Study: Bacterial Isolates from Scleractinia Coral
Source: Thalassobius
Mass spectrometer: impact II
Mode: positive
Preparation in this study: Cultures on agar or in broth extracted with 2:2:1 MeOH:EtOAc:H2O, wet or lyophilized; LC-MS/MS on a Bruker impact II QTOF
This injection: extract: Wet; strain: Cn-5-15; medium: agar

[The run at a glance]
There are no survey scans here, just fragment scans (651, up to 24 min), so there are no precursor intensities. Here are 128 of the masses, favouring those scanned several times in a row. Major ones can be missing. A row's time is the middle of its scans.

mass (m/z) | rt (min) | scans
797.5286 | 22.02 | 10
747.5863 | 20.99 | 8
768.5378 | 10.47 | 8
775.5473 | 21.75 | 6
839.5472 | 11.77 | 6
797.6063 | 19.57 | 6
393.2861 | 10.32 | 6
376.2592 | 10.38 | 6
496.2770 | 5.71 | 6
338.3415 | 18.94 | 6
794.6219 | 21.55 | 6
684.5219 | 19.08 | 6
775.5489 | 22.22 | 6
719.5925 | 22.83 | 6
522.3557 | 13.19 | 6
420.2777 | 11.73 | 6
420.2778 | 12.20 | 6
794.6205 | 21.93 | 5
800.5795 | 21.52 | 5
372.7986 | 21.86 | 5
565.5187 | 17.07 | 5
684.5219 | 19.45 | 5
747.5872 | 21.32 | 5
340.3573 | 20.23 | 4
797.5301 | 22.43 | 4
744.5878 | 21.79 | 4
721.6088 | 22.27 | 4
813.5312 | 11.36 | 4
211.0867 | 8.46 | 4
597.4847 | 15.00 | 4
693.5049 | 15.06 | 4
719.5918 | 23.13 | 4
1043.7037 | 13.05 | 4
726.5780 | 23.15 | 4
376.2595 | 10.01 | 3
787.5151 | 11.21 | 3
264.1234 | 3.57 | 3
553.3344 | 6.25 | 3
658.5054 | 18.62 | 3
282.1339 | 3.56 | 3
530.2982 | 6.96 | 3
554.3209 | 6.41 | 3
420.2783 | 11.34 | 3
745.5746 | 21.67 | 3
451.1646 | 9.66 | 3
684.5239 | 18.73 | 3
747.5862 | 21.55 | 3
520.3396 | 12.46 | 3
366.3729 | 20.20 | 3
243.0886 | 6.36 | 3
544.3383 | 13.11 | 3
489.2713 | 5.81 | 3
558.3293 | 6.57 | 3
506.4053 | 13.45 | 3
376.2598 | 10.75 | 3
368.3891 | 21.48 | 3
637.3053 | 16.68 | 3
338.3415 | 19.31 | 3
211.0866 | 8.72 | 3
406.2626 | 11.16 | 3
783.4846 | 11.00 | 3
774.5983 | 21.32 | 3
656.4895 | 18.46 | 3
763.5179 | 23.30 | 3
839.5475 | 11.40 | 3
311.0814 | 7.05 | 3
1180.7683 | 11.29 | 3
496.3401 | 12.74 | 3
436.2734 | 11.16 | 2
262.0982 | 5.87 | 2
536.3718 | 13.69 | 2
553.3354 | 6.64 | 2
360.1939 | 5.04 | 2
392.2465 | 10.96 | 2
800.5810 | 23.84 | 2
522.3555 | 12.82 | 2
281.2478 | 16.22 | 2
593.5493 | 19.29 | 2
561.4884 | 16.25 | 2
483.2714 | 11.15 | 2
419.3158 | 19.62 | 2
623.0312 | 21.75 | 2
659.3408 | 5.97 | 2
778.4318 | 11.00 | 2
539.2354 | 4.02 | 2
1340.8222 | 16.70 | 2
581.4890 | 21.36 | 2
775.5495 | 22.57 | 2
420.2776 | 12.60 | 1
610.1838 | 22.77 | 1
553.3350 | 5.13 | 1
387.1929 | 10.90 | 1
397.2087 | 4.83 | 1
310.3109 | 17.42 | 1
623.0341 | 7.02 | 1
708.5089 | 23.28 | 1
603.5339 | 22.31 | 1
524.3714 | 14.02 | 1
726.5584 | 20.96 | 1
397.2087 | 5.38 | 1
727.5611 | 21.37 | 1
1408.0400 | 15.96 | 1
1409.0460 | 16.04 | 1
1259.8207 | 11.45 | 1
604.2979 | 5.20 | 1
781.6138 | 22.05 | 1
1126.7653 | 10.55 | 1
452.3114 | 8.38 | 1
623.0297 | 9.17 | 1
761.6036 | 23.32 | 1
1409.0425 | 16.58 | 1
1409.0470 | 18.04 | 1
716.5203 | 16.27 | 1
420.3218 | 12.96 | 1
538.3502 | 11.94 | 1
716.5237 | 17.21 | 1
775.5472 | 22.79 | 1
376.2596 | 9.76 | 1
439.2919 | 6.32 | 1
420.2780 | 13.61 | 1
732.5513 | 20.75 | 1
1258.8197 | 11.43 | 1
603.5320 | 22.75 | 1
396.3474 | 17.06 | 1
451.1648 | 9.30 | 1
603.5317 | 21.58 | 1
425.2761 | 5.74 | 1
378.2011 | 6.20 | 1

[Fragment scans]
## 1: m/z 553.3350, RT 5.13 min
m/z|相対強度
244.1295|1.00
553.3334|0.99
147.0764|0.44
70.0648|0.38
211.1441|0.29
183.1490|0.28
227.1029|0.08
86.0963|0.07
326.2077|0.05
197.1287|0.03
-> Tentatively CC(C)CC(N)C(=O)N1CCCC1C(=O)NC(C(=O)N1CCCC1C(=O)NC(CCC(N)=O)C(=O)O)C(C)C or a related isomer (C26H44N6O7, [M+H]+). (p = 0.54).
Peaks: 553.3334 C26H45N6O7+ precursor; 326.2077 C16H28N3O4+; 244.1295 C10H18N3O4+; 211.1441 C11H19N2O2+; 183.1490 C10H19N2O+; 147.0764 C5H11N2O3+; 86.0963 C5H12N+; 70.0648 C4H8N+

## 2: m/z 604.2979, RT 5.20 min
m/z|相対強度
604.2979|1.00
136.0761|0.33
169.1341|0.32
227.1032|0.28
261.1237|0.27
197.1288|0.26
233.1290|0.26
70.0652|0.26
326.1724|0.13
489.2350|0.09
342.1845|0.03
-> [M+H]+ of C29H41N5O9; probably beta-casochemotide-1, CC(C)C(NC(=O)C1CCCN1C(=O)C(N)Cc1ccc(O)cc1)C(=O)NC(CCC(=O)O)C(=O)N1CCCC1C(=O)O or a near isomer. (p = 0.76).
Peaks: 604.2979 C29H42N5O9+ precursor; 489.2350 C24H33N4O7+; 326.1724 C15H24N3O5+; 261.1237 C14H17N2O3+; 233.1290 C13H17N2O2+; 227.1032 C10H15N2O4+; 197.1288 C10H17N2O2+; 169.1341 C9H17N2O+; 136.0761 C8H10NO+; 70.0652 C4H8N+

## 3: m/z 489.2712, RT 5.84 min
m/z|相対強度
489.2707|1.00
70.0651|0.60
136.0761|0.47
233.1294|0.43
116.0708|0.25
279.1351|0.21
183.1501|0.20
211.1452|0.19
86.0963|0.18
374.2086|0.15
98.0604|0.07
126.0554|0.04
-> Tentatively CC(C)CC(N)C(=O)N1CCCC1C(=O)NC(Cc1ccc(O)cc1)C(=O)N1CCCC1C(=O)O or a related isomer (C25H36N4O6, [M+H]+). (p = 0.67). Class: Polypeptides.
Peaks: 489.2707 C25H37N4O6+ precursor; 374.2086 C20H28N3O4+; 279.1351 C14H19N2O4+; 233.1294 C13H17N2O2+; 211.1452 C11H19N2O2+; 183.1501 C10H19N2O+; 136.0761 C8H10NO+; 126.0554 C6H8NO2+; 116.0708 C5H10NO2+; 98.0604 C5H8NO+; 86.0963 C5H12N+; 70.0651 C4H8N+

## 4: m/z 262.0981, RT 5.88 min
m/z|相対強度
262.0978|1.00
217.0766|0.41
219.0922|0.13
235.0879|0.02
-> Tentatively 10H-indolo[3,2-b]quinoline-11-carboxamide, NC(=O)c1c2ccccc2nc2c1[nH]c1ccccc12 (C16H11N3O, [M+H]+). (p = 0.64).
Ranked candidates for C16H11N3O [M+H]+: 10H-indolo[3,2-b]quinoline-11-carboxamide, NC(=O)c1c2ccccc2nc2c1[nH]c1ccccc12: 64%; something else: 36%
Peaks: 262.0978 C16H12N3O+ precursor; 235.0879 C15H11N2O+; 219.0922 C15H11N2+; 217.0766 C15H9N2+

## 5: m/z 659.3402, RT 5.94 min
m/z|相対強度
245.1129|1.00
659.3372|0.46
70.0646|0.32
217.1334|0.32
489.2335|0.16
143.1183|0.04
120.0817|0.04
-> [M+H]+ of C32H46N6O9; probably CC(NC(=O)C(N)C(C)C)C(=O)N1CCCC1C(=O)NC(Cc1ccccc1)C(=O)N1CCCC1C(=O)NC(CCC(=O)O)C(=O)O or a near isomer. (p = 0.73).
Peaks: 659.3372 C32H47N6O9+ precursor; 245.1129 C10H17N2O5+; 217.1334 C13H17N2O+; 143.1183 C7H15N2O+; 70.0646 C4H8N+

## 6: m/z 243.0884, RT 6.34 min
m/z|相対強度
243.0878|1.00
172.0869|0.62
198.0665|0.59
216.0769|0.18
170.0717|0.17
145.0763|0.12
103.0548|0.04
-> lumichrome, C12H10N4O2, [M+H]+, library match (level 2). SMILES Cc1cc2nc3nc(O)nc(O)c3nc2cc1C.
Peaks: 243.0878 C12H11N4O2+ precursor; 216.0769 C11H10N3O2+; 198.0665 C11H8N3O+; 172.0869 C10H10N3+; 170.0717 C10H8N3+; 145.0763 C9H9N2+; 103.0548 C8H7+

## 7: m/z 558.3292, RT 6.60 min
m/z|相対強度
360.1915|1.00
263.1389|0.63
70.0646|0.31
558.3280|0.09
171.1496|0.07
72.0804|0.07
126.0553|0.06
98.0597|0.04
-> [M+H]+ of C29H43N5O6; probably CC(C)C(N)C(=O)NC(C(=O)N1CCCC1C(=O)N1CCCC1C(=O)NC(Cc1ccccc1)C(=O)O)C(C)C or a near isomer. (p = 0.76).
Peaks: 558.3280 C29H44N5O6+ precursor; 360.1915 C19H26N3O4+; 263.1389 C14H19N2O3+; 171.1496 C9H19N2O+; 126.0553 C6H8NO2+; 98.0597 C5H8NO+; 72.0804 C4H10N+; 70.0646 C4H8N+

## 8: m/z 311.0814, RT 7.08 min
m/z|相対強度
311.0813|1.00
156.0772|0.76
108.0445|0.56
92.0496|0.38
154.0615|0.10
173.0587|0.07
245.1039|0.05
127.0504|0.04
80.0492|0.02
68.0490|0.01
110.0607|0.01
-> Level 2: Sulfadimethoxine | C12H14N4O4S | [M+H]+ | COc1cc(NS(=O)(=O)c2ccc(N)cc2)nc(OC)n1. Compound class: Benzene and substituted derivatives.
Peaks: 311.0813 C12H15N4O4S+ precursor; 245.1039 C12H13N4O2+; 156.0772 C6H10N3O2+; 154.0615 C6H8N3O2+; 127.0504 C5H7N2O2+; 110.0607 C6H8NO+; 108.0445 C6H6NO+; 92.0496 C6H6N+; 68.0490 C4H6N+

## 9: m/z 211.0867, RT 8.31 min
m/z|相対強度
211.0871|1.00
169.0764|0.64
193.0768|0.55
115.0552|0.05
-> Likely 1-acetyl beta carboline, CC(=O)c1nccc2c1[nH]c1ccccc12 (C13H10N2O, [M+H]+). (p = 0.74).
Ranked candidates for C13H10N2O [M+H]+: 1-acetyl beta carboline, CC(=O)c1nccc2c1[nH]c1ccccc12: 74%; 1-(3H-benzo[e]benzimidazol-2-yl)ethanone, CC(=O)c1nc2c(ccc3ccccc32)[nH]1: 5%; something else: 21%
Peaks: 211.0871 C13H11N2O+ precursor; 193.0768 C13H9N2+; 169.0764 C11H9N2+; 115.0552 C9H7+

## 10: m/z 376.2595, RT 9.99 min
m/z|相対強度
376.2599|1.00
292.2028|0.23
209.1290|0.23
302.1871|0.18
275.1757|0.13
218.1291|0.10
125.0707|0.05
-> Tentatively CC(C)(C)C(=O)Nc1cc(NC(=O)C(C)(C)C)cc(NC(=O)C(C)(C)C)c1 (C21H33N3O3, [M+H]+). (p = 0.68). Class: Benzene and substituted derivatives.
Ranked candidates for C21H33N3O3 [M+H]+: CC(C)(C)C(=O)Nc1cc(NC(=O)C(C)(C)C)cc(NC(=O)C(C)(C)C)c1: 68%; something else: 32%
Peaks: 376.2599 C21H34N3O3+ precursor; 302.1871 C17H24N3O2+; 292.2028 C16H26N3O2+; 275.1757 C16H23N2O2+; 218.1291 C12H16N3O+; 209.1290 C11H17N2O2+; 125.0707 C6H9N2O+

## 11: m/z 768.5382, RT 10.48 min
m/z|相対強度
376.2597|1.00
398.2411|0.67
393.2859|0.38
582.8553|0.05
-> Tentatively CC(C)(C)C(=O)Nc1cc(NC(=O)C(C)(C)C)cc(NC(=O)C(C)(C)C)c1 (C21H33N3O3, [2M+NH4]+). Another ion of the same compound would help confirm this. (p = 0.55).
Peaks: 398.2411 C18H32N5O5+; 393.2859 C21H37N4O3+; 376.2597 C21H34N3O3+

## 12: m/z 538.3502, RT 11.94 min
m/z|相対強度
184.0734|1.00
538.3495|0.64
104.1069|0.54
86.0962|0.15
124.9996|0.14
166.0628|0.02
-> [M+H]+ of LPC 18:1;O, C26H52NO8P. (p = 0.91).
Peaks: 538.3495 C26H53NO8P+ precursor; 184.0734 C5H15NO4P+; 124.9996 C2H6O4P+; 104.1069 C5H14NO+; 86.0962 C5H12N+

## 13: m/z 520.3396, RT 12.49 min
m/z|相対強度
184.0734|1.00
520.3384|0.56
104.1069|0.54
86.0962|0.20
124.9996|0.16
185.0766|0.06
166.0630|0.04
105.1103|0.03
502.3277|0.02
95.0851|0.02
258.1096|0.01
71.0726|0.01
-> LPC 18:2, C26H50NO7P, [M+H]+; lysophosphatidylcholine by its class-specific fragments.
Peaks: 520.3384 C26H51NO7P+ precursor; 184.0734 C5H15NO4P+; 166.0630 C5H13NO3P+; 124.9996 C2H6O4P+; 104.1069 C5H14NO+; 86.0962 C5H12N+

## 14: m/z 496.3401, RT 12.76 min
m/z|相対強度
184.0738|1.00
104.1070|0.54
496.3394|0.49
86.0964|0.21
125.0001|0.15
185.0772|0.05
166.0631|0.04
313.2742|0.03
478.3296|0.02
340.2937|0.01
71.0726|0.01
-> Lipid: LPC 16:0 (C24H50NO7P, [M+H]+).
Peaks: 496.3394 C24H51NO7P+ precursor; 184.0738 C5H15NO4P+; 125.0001 C2H6O4P+; 104.1070 C5H14NO+; 86.0964 C5H12N+

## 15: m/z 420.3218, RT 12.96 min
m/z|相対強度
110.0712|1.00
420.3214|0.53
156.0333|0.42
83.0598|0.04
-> Tentatively the lipid FA 18:1 amide of histidine (C24H41N3O3, [M+H]+). (p = 0.51).
Peaks: 420.3214 C24H42N3O3+ precursor; 110.0712 C5H8N3+

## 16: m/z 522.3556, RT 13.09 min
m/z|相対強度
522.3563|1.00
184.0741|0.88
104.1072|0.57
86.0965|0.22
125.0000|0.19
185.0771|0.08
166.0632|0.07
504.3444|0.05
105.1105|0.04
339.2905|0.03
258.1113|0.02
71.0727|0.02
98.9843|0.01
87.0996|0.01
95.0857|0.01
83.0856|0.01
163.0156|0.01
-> Level 3: LPC 18:1 | C26H52NO7P | [M+H]+.
Peaks: 522.3563 C26H53NO7P+ precursor; 504.3444 C26H51NO6P+; 184.0741 C5H15NO4P+; 166.0632 C5H13NO3P+; 125.0000 C2H6O4P+; 104.1072 C5H14NO+; 86.0965 C5H12N+

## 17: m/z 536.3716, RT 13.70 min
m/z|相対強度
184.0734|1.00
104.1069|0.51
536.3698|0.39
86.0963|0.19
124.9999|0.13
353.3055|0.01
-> LPC 19:1, C27H54NO7P, [M+H]+; lysophosphatidylcholine by its class-specific fragments. The chain is known only by its carbons and double bonds.
Peaks: 536.3698 C27H55NO7P+ precursor; 184.0734 C5H15NO4P+; 124.9999 C2H6O4P+; 104.1069 C5H14NO+; 86.0963 C5H12N+

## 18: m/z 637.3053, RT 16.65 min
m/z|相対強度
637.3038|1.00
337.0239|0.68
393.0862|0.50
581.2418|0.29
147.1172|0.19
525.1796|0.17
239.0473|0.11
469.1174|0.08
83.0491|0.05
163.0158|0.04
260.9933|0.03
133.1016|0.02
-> Tentatively CC(C)(C)c1ccc(OP2(=O)OCC3(CO2)COP(=O)(Oc2ccc(C(C)(C)C)cc2C(C)(C)C)OC3)c(C(C)(C)C)c1 (C33H50O8P2, [M+H]+). (p = 0.64).
Ranked candidates for C33H50O8P2 [M+H]+: CC(C)(C)c1ccc(OP2(=O)OCC3(CO2)COP(=O)(Oc2ccc(C(C)(C)C)cc2C(C)(C)C)OC3)c(C(C)(C)C)c1: 64%; something else: 36%
Peaks: 637.3038 C33H51O8P2+ precursor; 581.2418 C29H43O8P2+; 525.1796 C25H35O8P2+; 469.1174 C21H27O8P2+; 393.0862 C15H23O8P2+; 239.0473 C11H12O4P+; 163.0158 C5H8O4P+; 147.1172 C11H15+; 83.0491 C5H7O+

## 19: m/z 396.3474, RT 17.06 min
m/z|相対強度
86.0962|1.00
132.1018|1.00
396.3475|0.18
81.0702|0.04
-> [M+H]+ of FA 18:1 amide of leucine, C24H45NO3. (p = 0.99).
Peaks: 396.3475 C24H46NO3+ precursor; 132.1018 C6H14NO2+; 86.0962 C5H12N+

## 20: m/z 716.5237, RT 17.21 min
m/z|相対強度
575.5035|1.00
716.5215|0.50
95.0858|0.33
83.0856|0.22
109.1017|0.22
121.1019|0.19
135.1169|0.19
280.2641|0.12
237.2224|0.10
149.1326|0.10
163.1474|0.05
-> Lipid: PE 34:2 (C39H74NO8P, [M+H]+). Sum composition; the individual chains are not resolved.
Peaks: 716.5215 C39H75NO8P+ precursor; 575.5035 C37H67O4+; 280.2641 C18H34NO+; 237.2224 C16H29O+; 163.1474 C12H19+; 149.1326 C11H17+; 135.1169 C10H15+; 121.1019 C9H13+; 109.1017 C8H13+; 95.0858 C7H11+; 83.0856 C6H11+

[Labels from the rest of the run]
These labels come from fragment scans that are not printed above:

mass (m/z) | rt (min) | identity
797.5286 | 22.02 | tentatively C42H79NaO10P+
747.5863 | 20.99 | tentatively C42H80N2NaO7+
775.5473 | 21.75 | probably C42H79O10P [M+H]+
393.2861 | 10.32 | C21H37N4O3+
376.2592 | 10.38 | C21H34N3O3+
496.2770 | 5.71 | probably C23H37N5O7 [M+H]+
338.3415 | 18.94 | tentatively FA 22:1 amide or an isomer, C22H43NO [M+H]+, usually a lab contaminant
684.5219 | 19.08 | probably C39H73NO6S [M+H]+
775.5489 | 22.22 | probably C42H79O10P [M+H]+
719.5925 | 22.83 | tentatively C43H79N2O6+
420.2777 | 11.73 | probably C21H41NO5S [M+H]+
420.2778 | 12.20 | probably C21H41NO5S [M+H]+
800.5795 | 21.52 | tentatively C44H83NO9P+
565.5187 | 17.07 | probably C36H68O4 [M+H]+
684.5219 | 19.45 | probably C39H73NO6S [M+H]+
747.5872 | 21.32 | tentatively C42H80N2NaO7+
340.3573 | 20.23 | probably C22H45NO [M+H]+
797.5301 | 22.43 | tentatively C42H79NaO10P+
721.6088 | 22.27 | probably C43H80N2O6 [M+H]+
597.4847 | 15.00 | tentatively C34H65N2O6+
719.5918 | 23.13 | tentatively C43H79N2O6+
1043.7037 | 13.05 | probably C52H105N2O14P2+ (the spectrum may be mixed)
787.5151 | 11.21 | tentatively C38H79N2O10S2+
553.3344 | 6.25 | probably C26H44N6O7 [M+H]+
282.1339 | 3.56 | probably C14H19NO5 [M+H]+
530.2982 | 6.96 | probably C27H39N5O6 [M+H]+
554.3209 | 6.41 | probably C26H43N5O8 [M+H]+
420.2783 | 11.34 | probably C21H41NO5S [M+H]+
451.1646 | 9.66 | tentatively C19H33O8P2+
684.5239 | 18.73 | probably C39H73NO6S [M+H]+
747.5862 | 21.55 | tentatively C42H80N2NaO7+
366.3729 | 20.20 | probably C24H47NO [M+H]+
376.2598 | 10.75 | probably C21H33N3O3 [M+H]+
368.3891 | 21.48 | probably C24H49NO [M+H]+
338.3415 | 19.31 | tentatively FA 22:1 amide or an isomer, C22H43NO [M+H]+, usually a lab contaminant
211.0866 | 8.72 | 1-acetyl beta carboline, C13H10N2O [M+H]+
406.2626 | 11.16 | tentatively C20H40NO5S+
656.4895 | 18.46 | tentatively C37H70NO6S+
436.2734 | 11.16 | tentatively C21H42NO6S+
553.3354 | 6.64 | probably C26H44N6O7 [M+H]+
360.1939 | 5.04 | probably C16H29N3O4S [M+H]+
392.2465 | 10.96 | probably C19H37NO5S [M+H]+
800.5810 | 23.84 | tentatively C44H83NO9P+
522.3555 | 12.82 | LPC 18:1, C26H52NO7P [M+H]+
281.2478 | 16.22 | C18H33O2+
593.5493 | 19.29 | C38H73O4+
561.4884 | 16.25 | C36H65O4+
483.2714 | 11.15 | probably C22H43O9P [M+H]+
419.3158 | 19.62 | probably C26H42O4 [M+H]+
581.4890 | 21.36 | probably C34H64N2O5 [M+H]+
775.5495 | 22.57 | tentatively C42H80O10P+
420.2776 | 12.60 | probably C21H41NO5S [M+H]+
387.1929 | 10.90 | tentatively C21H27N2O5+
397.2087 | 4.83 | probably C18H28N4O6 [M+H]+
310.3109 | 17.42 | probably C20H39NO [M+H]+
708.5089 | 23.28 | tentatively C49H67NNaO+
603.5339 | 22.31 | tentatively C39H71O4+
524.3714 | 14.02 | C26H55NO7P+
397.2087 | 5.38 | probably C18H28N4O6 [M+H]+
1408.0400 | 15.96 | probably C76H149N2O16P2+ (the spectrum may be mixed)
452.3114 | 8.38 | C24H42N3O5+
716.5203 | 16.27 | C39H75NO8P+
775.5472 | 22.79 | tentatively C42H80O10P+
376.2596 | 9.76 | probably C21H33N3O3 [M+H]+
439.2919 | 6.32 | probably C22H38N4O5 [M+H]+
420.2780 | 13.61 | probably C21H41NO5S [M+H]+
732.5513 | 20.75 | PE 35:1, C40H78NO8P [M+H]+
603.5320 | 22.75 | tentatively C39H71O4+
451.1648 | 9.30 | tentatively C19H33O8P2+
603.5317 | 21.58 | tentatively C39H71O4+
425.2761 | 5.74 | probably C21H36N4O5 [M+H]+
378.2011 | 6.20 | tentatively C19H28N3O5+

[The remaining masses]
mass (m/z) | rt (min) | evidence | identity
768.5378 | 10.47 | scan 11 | tentatively CC(C)(C)C(=O)Nc1cc(NC(=O)C(C)(C)C)cc(NC(=O)C(C)(C)C)c1, C21H33N3O3 [2M+NH4]+, usually a lab contaminant
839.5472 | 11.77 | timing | probably [2M+H]+ of the molecule that gives 420.2777 (C21H41NO5S)
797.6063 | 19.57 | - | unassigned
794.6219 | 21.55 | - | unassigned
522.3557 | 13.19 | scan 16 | LPC 18:1, C26H52NO7P [M+H]+
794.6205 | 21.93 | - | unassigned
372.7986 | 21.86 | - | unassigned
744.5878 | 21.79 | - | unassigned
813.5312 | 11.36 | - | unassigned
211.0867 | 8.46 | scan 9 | likely 1-acetyl beta carboline, C13H10N2O [M+H]+
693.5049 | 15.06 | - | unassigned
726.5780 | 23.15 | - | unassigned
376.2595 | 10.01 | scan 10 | tentatively CC(C)(C)C(=O)Nc1cc(NC(=O)C(C)(C)C)cc(NC(=O)C(C)(C)C)c1, C21H33N3O3 [M+H]+, usually a lab contaminant
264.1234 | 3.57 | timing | probably [M+H-H2O]+ of the molecule that gives 282.1339 (C14H19NO5)
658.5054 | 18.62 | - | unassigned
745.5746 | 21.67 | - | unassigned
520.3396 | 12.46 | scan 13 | LPC 18:2, C26H50NO7P [M+H]+
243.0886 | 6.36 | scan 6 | putatively lumichrome, C12H10N4O2 [M+H]+
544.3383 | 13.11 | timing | probably [M+Na]+ of the molecule that gives 522.3557 (LPC 18:1)
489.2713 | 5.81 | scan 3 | tentatively CC(C)CC(N)C(=O)N1CCCC1C(=O)NC(Cc1ccc(O)cc1)C(=O)N1CCCC1C(=O)O or an isomer, C25H36N4O6 [M+H]+
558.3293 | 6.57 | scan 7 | likely CC(C)C(N)C(=O)NC(C(=O)N1CCCC1C(=O)N1CCCC1C(=O)NC(Cc1ccccc1)C(=O)O)C(C)C or an isomer, C29H43N5O6 [M+H]+
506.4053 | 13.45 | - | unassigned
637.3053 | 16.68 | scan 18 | tentatively CC(C)(C)c1ccc(OP2(=O)OCC3(CO2)COP(=O)(Oc2ccc(C(C)(C)C)cc2C(C)(C)C)OC3)c(C(C)(C)C)c1, C33H50O8P2 [M+H]+, usually a lab contaminant
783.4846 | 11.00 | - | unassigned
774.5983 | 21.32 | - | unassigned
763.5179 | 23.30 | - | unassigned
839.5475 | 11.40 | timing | probably [2M+H]+ of the molecule that gives 420.2783 (C21H41NO5S)
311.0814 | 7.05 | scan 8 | putatively Sulfadimethoxine, C12H14N4O4S [M+H]+, often an added standard
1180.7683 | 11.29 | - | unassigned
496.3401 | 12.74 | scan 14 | LPC 16:0, C24H50NO7P [M+H]+
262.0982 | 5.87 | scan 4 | tentatively 10H-indolo[3,2-b]quinoline-11-carboxamide, C16H11N3O [M+H]+
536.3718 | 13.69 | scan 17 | LPC 19:1, C27H54NO7P [M+H]+
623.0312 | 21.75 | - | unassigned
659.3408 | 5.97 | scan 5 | likely CC(NC(=O)C(N)C(C)C)C(=O)N1CCCC1C(=O)NC(Cc1ccccc1)C(=O)N1CCCC1C(=O)NC(CCC(=O)O)C(=O)O or an isomer, C32H46N6O9 [M+H]+
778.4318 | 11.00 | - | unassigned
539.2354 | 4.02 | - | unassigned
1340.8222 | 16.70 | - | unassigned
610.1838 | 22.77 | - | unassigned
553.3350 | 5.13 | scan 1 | tentatively CC(C)CC(N)C(=O)N1CCCC1C(=O)NC(C(=O)N1CCCC1C(=O)NC(CCC(N)=O)C(=O)O)C(C)C or an isomer, C26H44N6O7 [M+H]+
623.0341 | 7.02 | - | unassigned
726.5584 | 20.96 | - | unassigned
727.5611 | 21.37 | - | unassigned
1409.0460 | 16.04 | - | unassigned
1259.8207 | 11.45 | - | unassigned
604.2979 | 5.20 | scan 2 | likely beta-casochemotide-1 or an isomer, C29H41N5O9 [M+H]+
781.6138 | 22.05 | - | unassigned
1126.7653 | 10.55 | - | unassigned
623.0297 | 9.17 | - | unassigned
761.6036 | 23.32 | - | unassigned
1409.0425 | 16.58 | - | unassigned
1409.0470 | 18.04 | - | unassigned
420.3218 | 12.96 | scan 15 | tentatively FA 18:1 amide of histidine, C24H41N3O3 [M+H]+
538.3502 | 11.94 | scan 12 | LPC 18:1;O, C26H52NO8P [M+H]+
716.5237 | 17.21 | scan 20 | PE 34:2, C39H74NO8P [M+H]+
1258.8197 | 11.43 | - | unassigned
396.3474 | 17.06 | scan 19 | FA 18:1 amide of leucine, C24H45NO3 [M+H]+

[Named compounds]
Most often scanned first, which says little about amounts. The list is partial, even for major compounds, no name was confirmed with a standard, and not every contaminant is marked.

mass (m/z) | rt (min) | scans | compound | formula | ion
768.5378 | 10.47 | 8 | tentatively CC(C)(C)C(=O)Nc1cc(NC(=O)C(C)(C)C)cc(NC(=O)C(C)(C)C)c1, usually a lab contaminant | C21H33N3O3 | [2M+NH4]+
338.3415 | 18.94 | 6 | tentatively FA 22:1 amide or an isomer, usually a lab contaminant | C22H43NO | [M+H]+
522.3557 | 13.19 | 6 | LPC 18:1 | C26H52NO7P | [M+H]+
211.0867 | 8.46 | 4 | likely 1-acetyl beta carboline | C13H10N2O | [M+H]+
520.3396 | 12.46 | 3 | LPC 18:2 | C26H50NO7P | [M+H]+
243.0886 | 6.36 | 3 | putatively lumichrome | C12H10N4O2 | [M+H]+
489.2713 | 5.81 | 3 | tentatively CC(C)CC(N)C(=O)N1CCCC1C(=O)NC(Cc1ccc(O)cc1)C(=O)N1CCCC1C(=O)O or an isomer | C25H36N4O6 | [M+H]+
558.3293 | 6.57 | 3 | likely CC(C)C(N)C(=O)NC(C(=O)N1CCCC1C(=O)N1CCCC1C(=O)NC(Cc1ccccc1)C(=O)O)C(C)C or an isomer | C29H43N5O6 | [M+H]+
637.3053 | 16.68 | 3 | tentatively CC(C)(C)c1ccc(OP2(=O)OCC3(CO2)COP(=O)(Oc2ccc(C(C)(C)C)cc2C(C)(C)C)OC3)c(C(C)(C)C)c1, usually a lab contaminant | C33H50O8P2 | [M+H]+
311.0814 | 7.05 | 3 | putatively Sulfadimethoxine, often an added standard | C12H14N4O4S | [M+H]+
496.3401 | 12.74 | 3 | LPC 16:0 | C24H50NO7P | [M+H]+
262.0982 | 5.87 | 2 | tentatively 10H-indolo[3,2-b]quinoline-11-carboxamide | C16H11N3O | [M+H]+
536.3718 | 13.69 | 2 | LPC 19:1 | C27H54NO7P | [M+H]+
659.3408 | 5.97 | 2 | likely CC(NC(=O)C(N)C(C)C)C(=O)N1CCCC1C(=O)NC(Cc1ccccc1)C(=O)N1CCCC1C(=O)NC(CCC(=O)O)C(=O)O or an isomer | C32H46N6O9 | [M+H]+
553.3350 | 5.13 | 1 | tentatively CC(C)CC(N)C(=O)N1CCCC1C(=O)NC(C(=O)N1CCCC1C(=O)NC(CCC(N)=O)C(=O)O)C(C)C or an isomer | C26H44N6O7 | [M+H]+
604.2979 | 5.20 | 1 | likely beta-casochemotide-1 or an isomer | C29H41N5O9 | [M+H]+
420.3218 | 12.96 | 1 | tentatively FA 18:1 amide of histidine | C24H41N3O3 | [M+H]+
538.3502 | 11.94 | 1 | LPC 18:1;O | C26H52NO8P | [M+H]+
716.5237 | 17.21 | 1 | PE 34:2 | C39H74NO8P | [M+H]+
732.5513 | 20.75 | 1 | PE 35:1 | C40H78NO8P | [M+H]+
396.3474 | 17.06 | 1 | FA 18:1 amide of leucine | C24H45NO3 | [M+H]+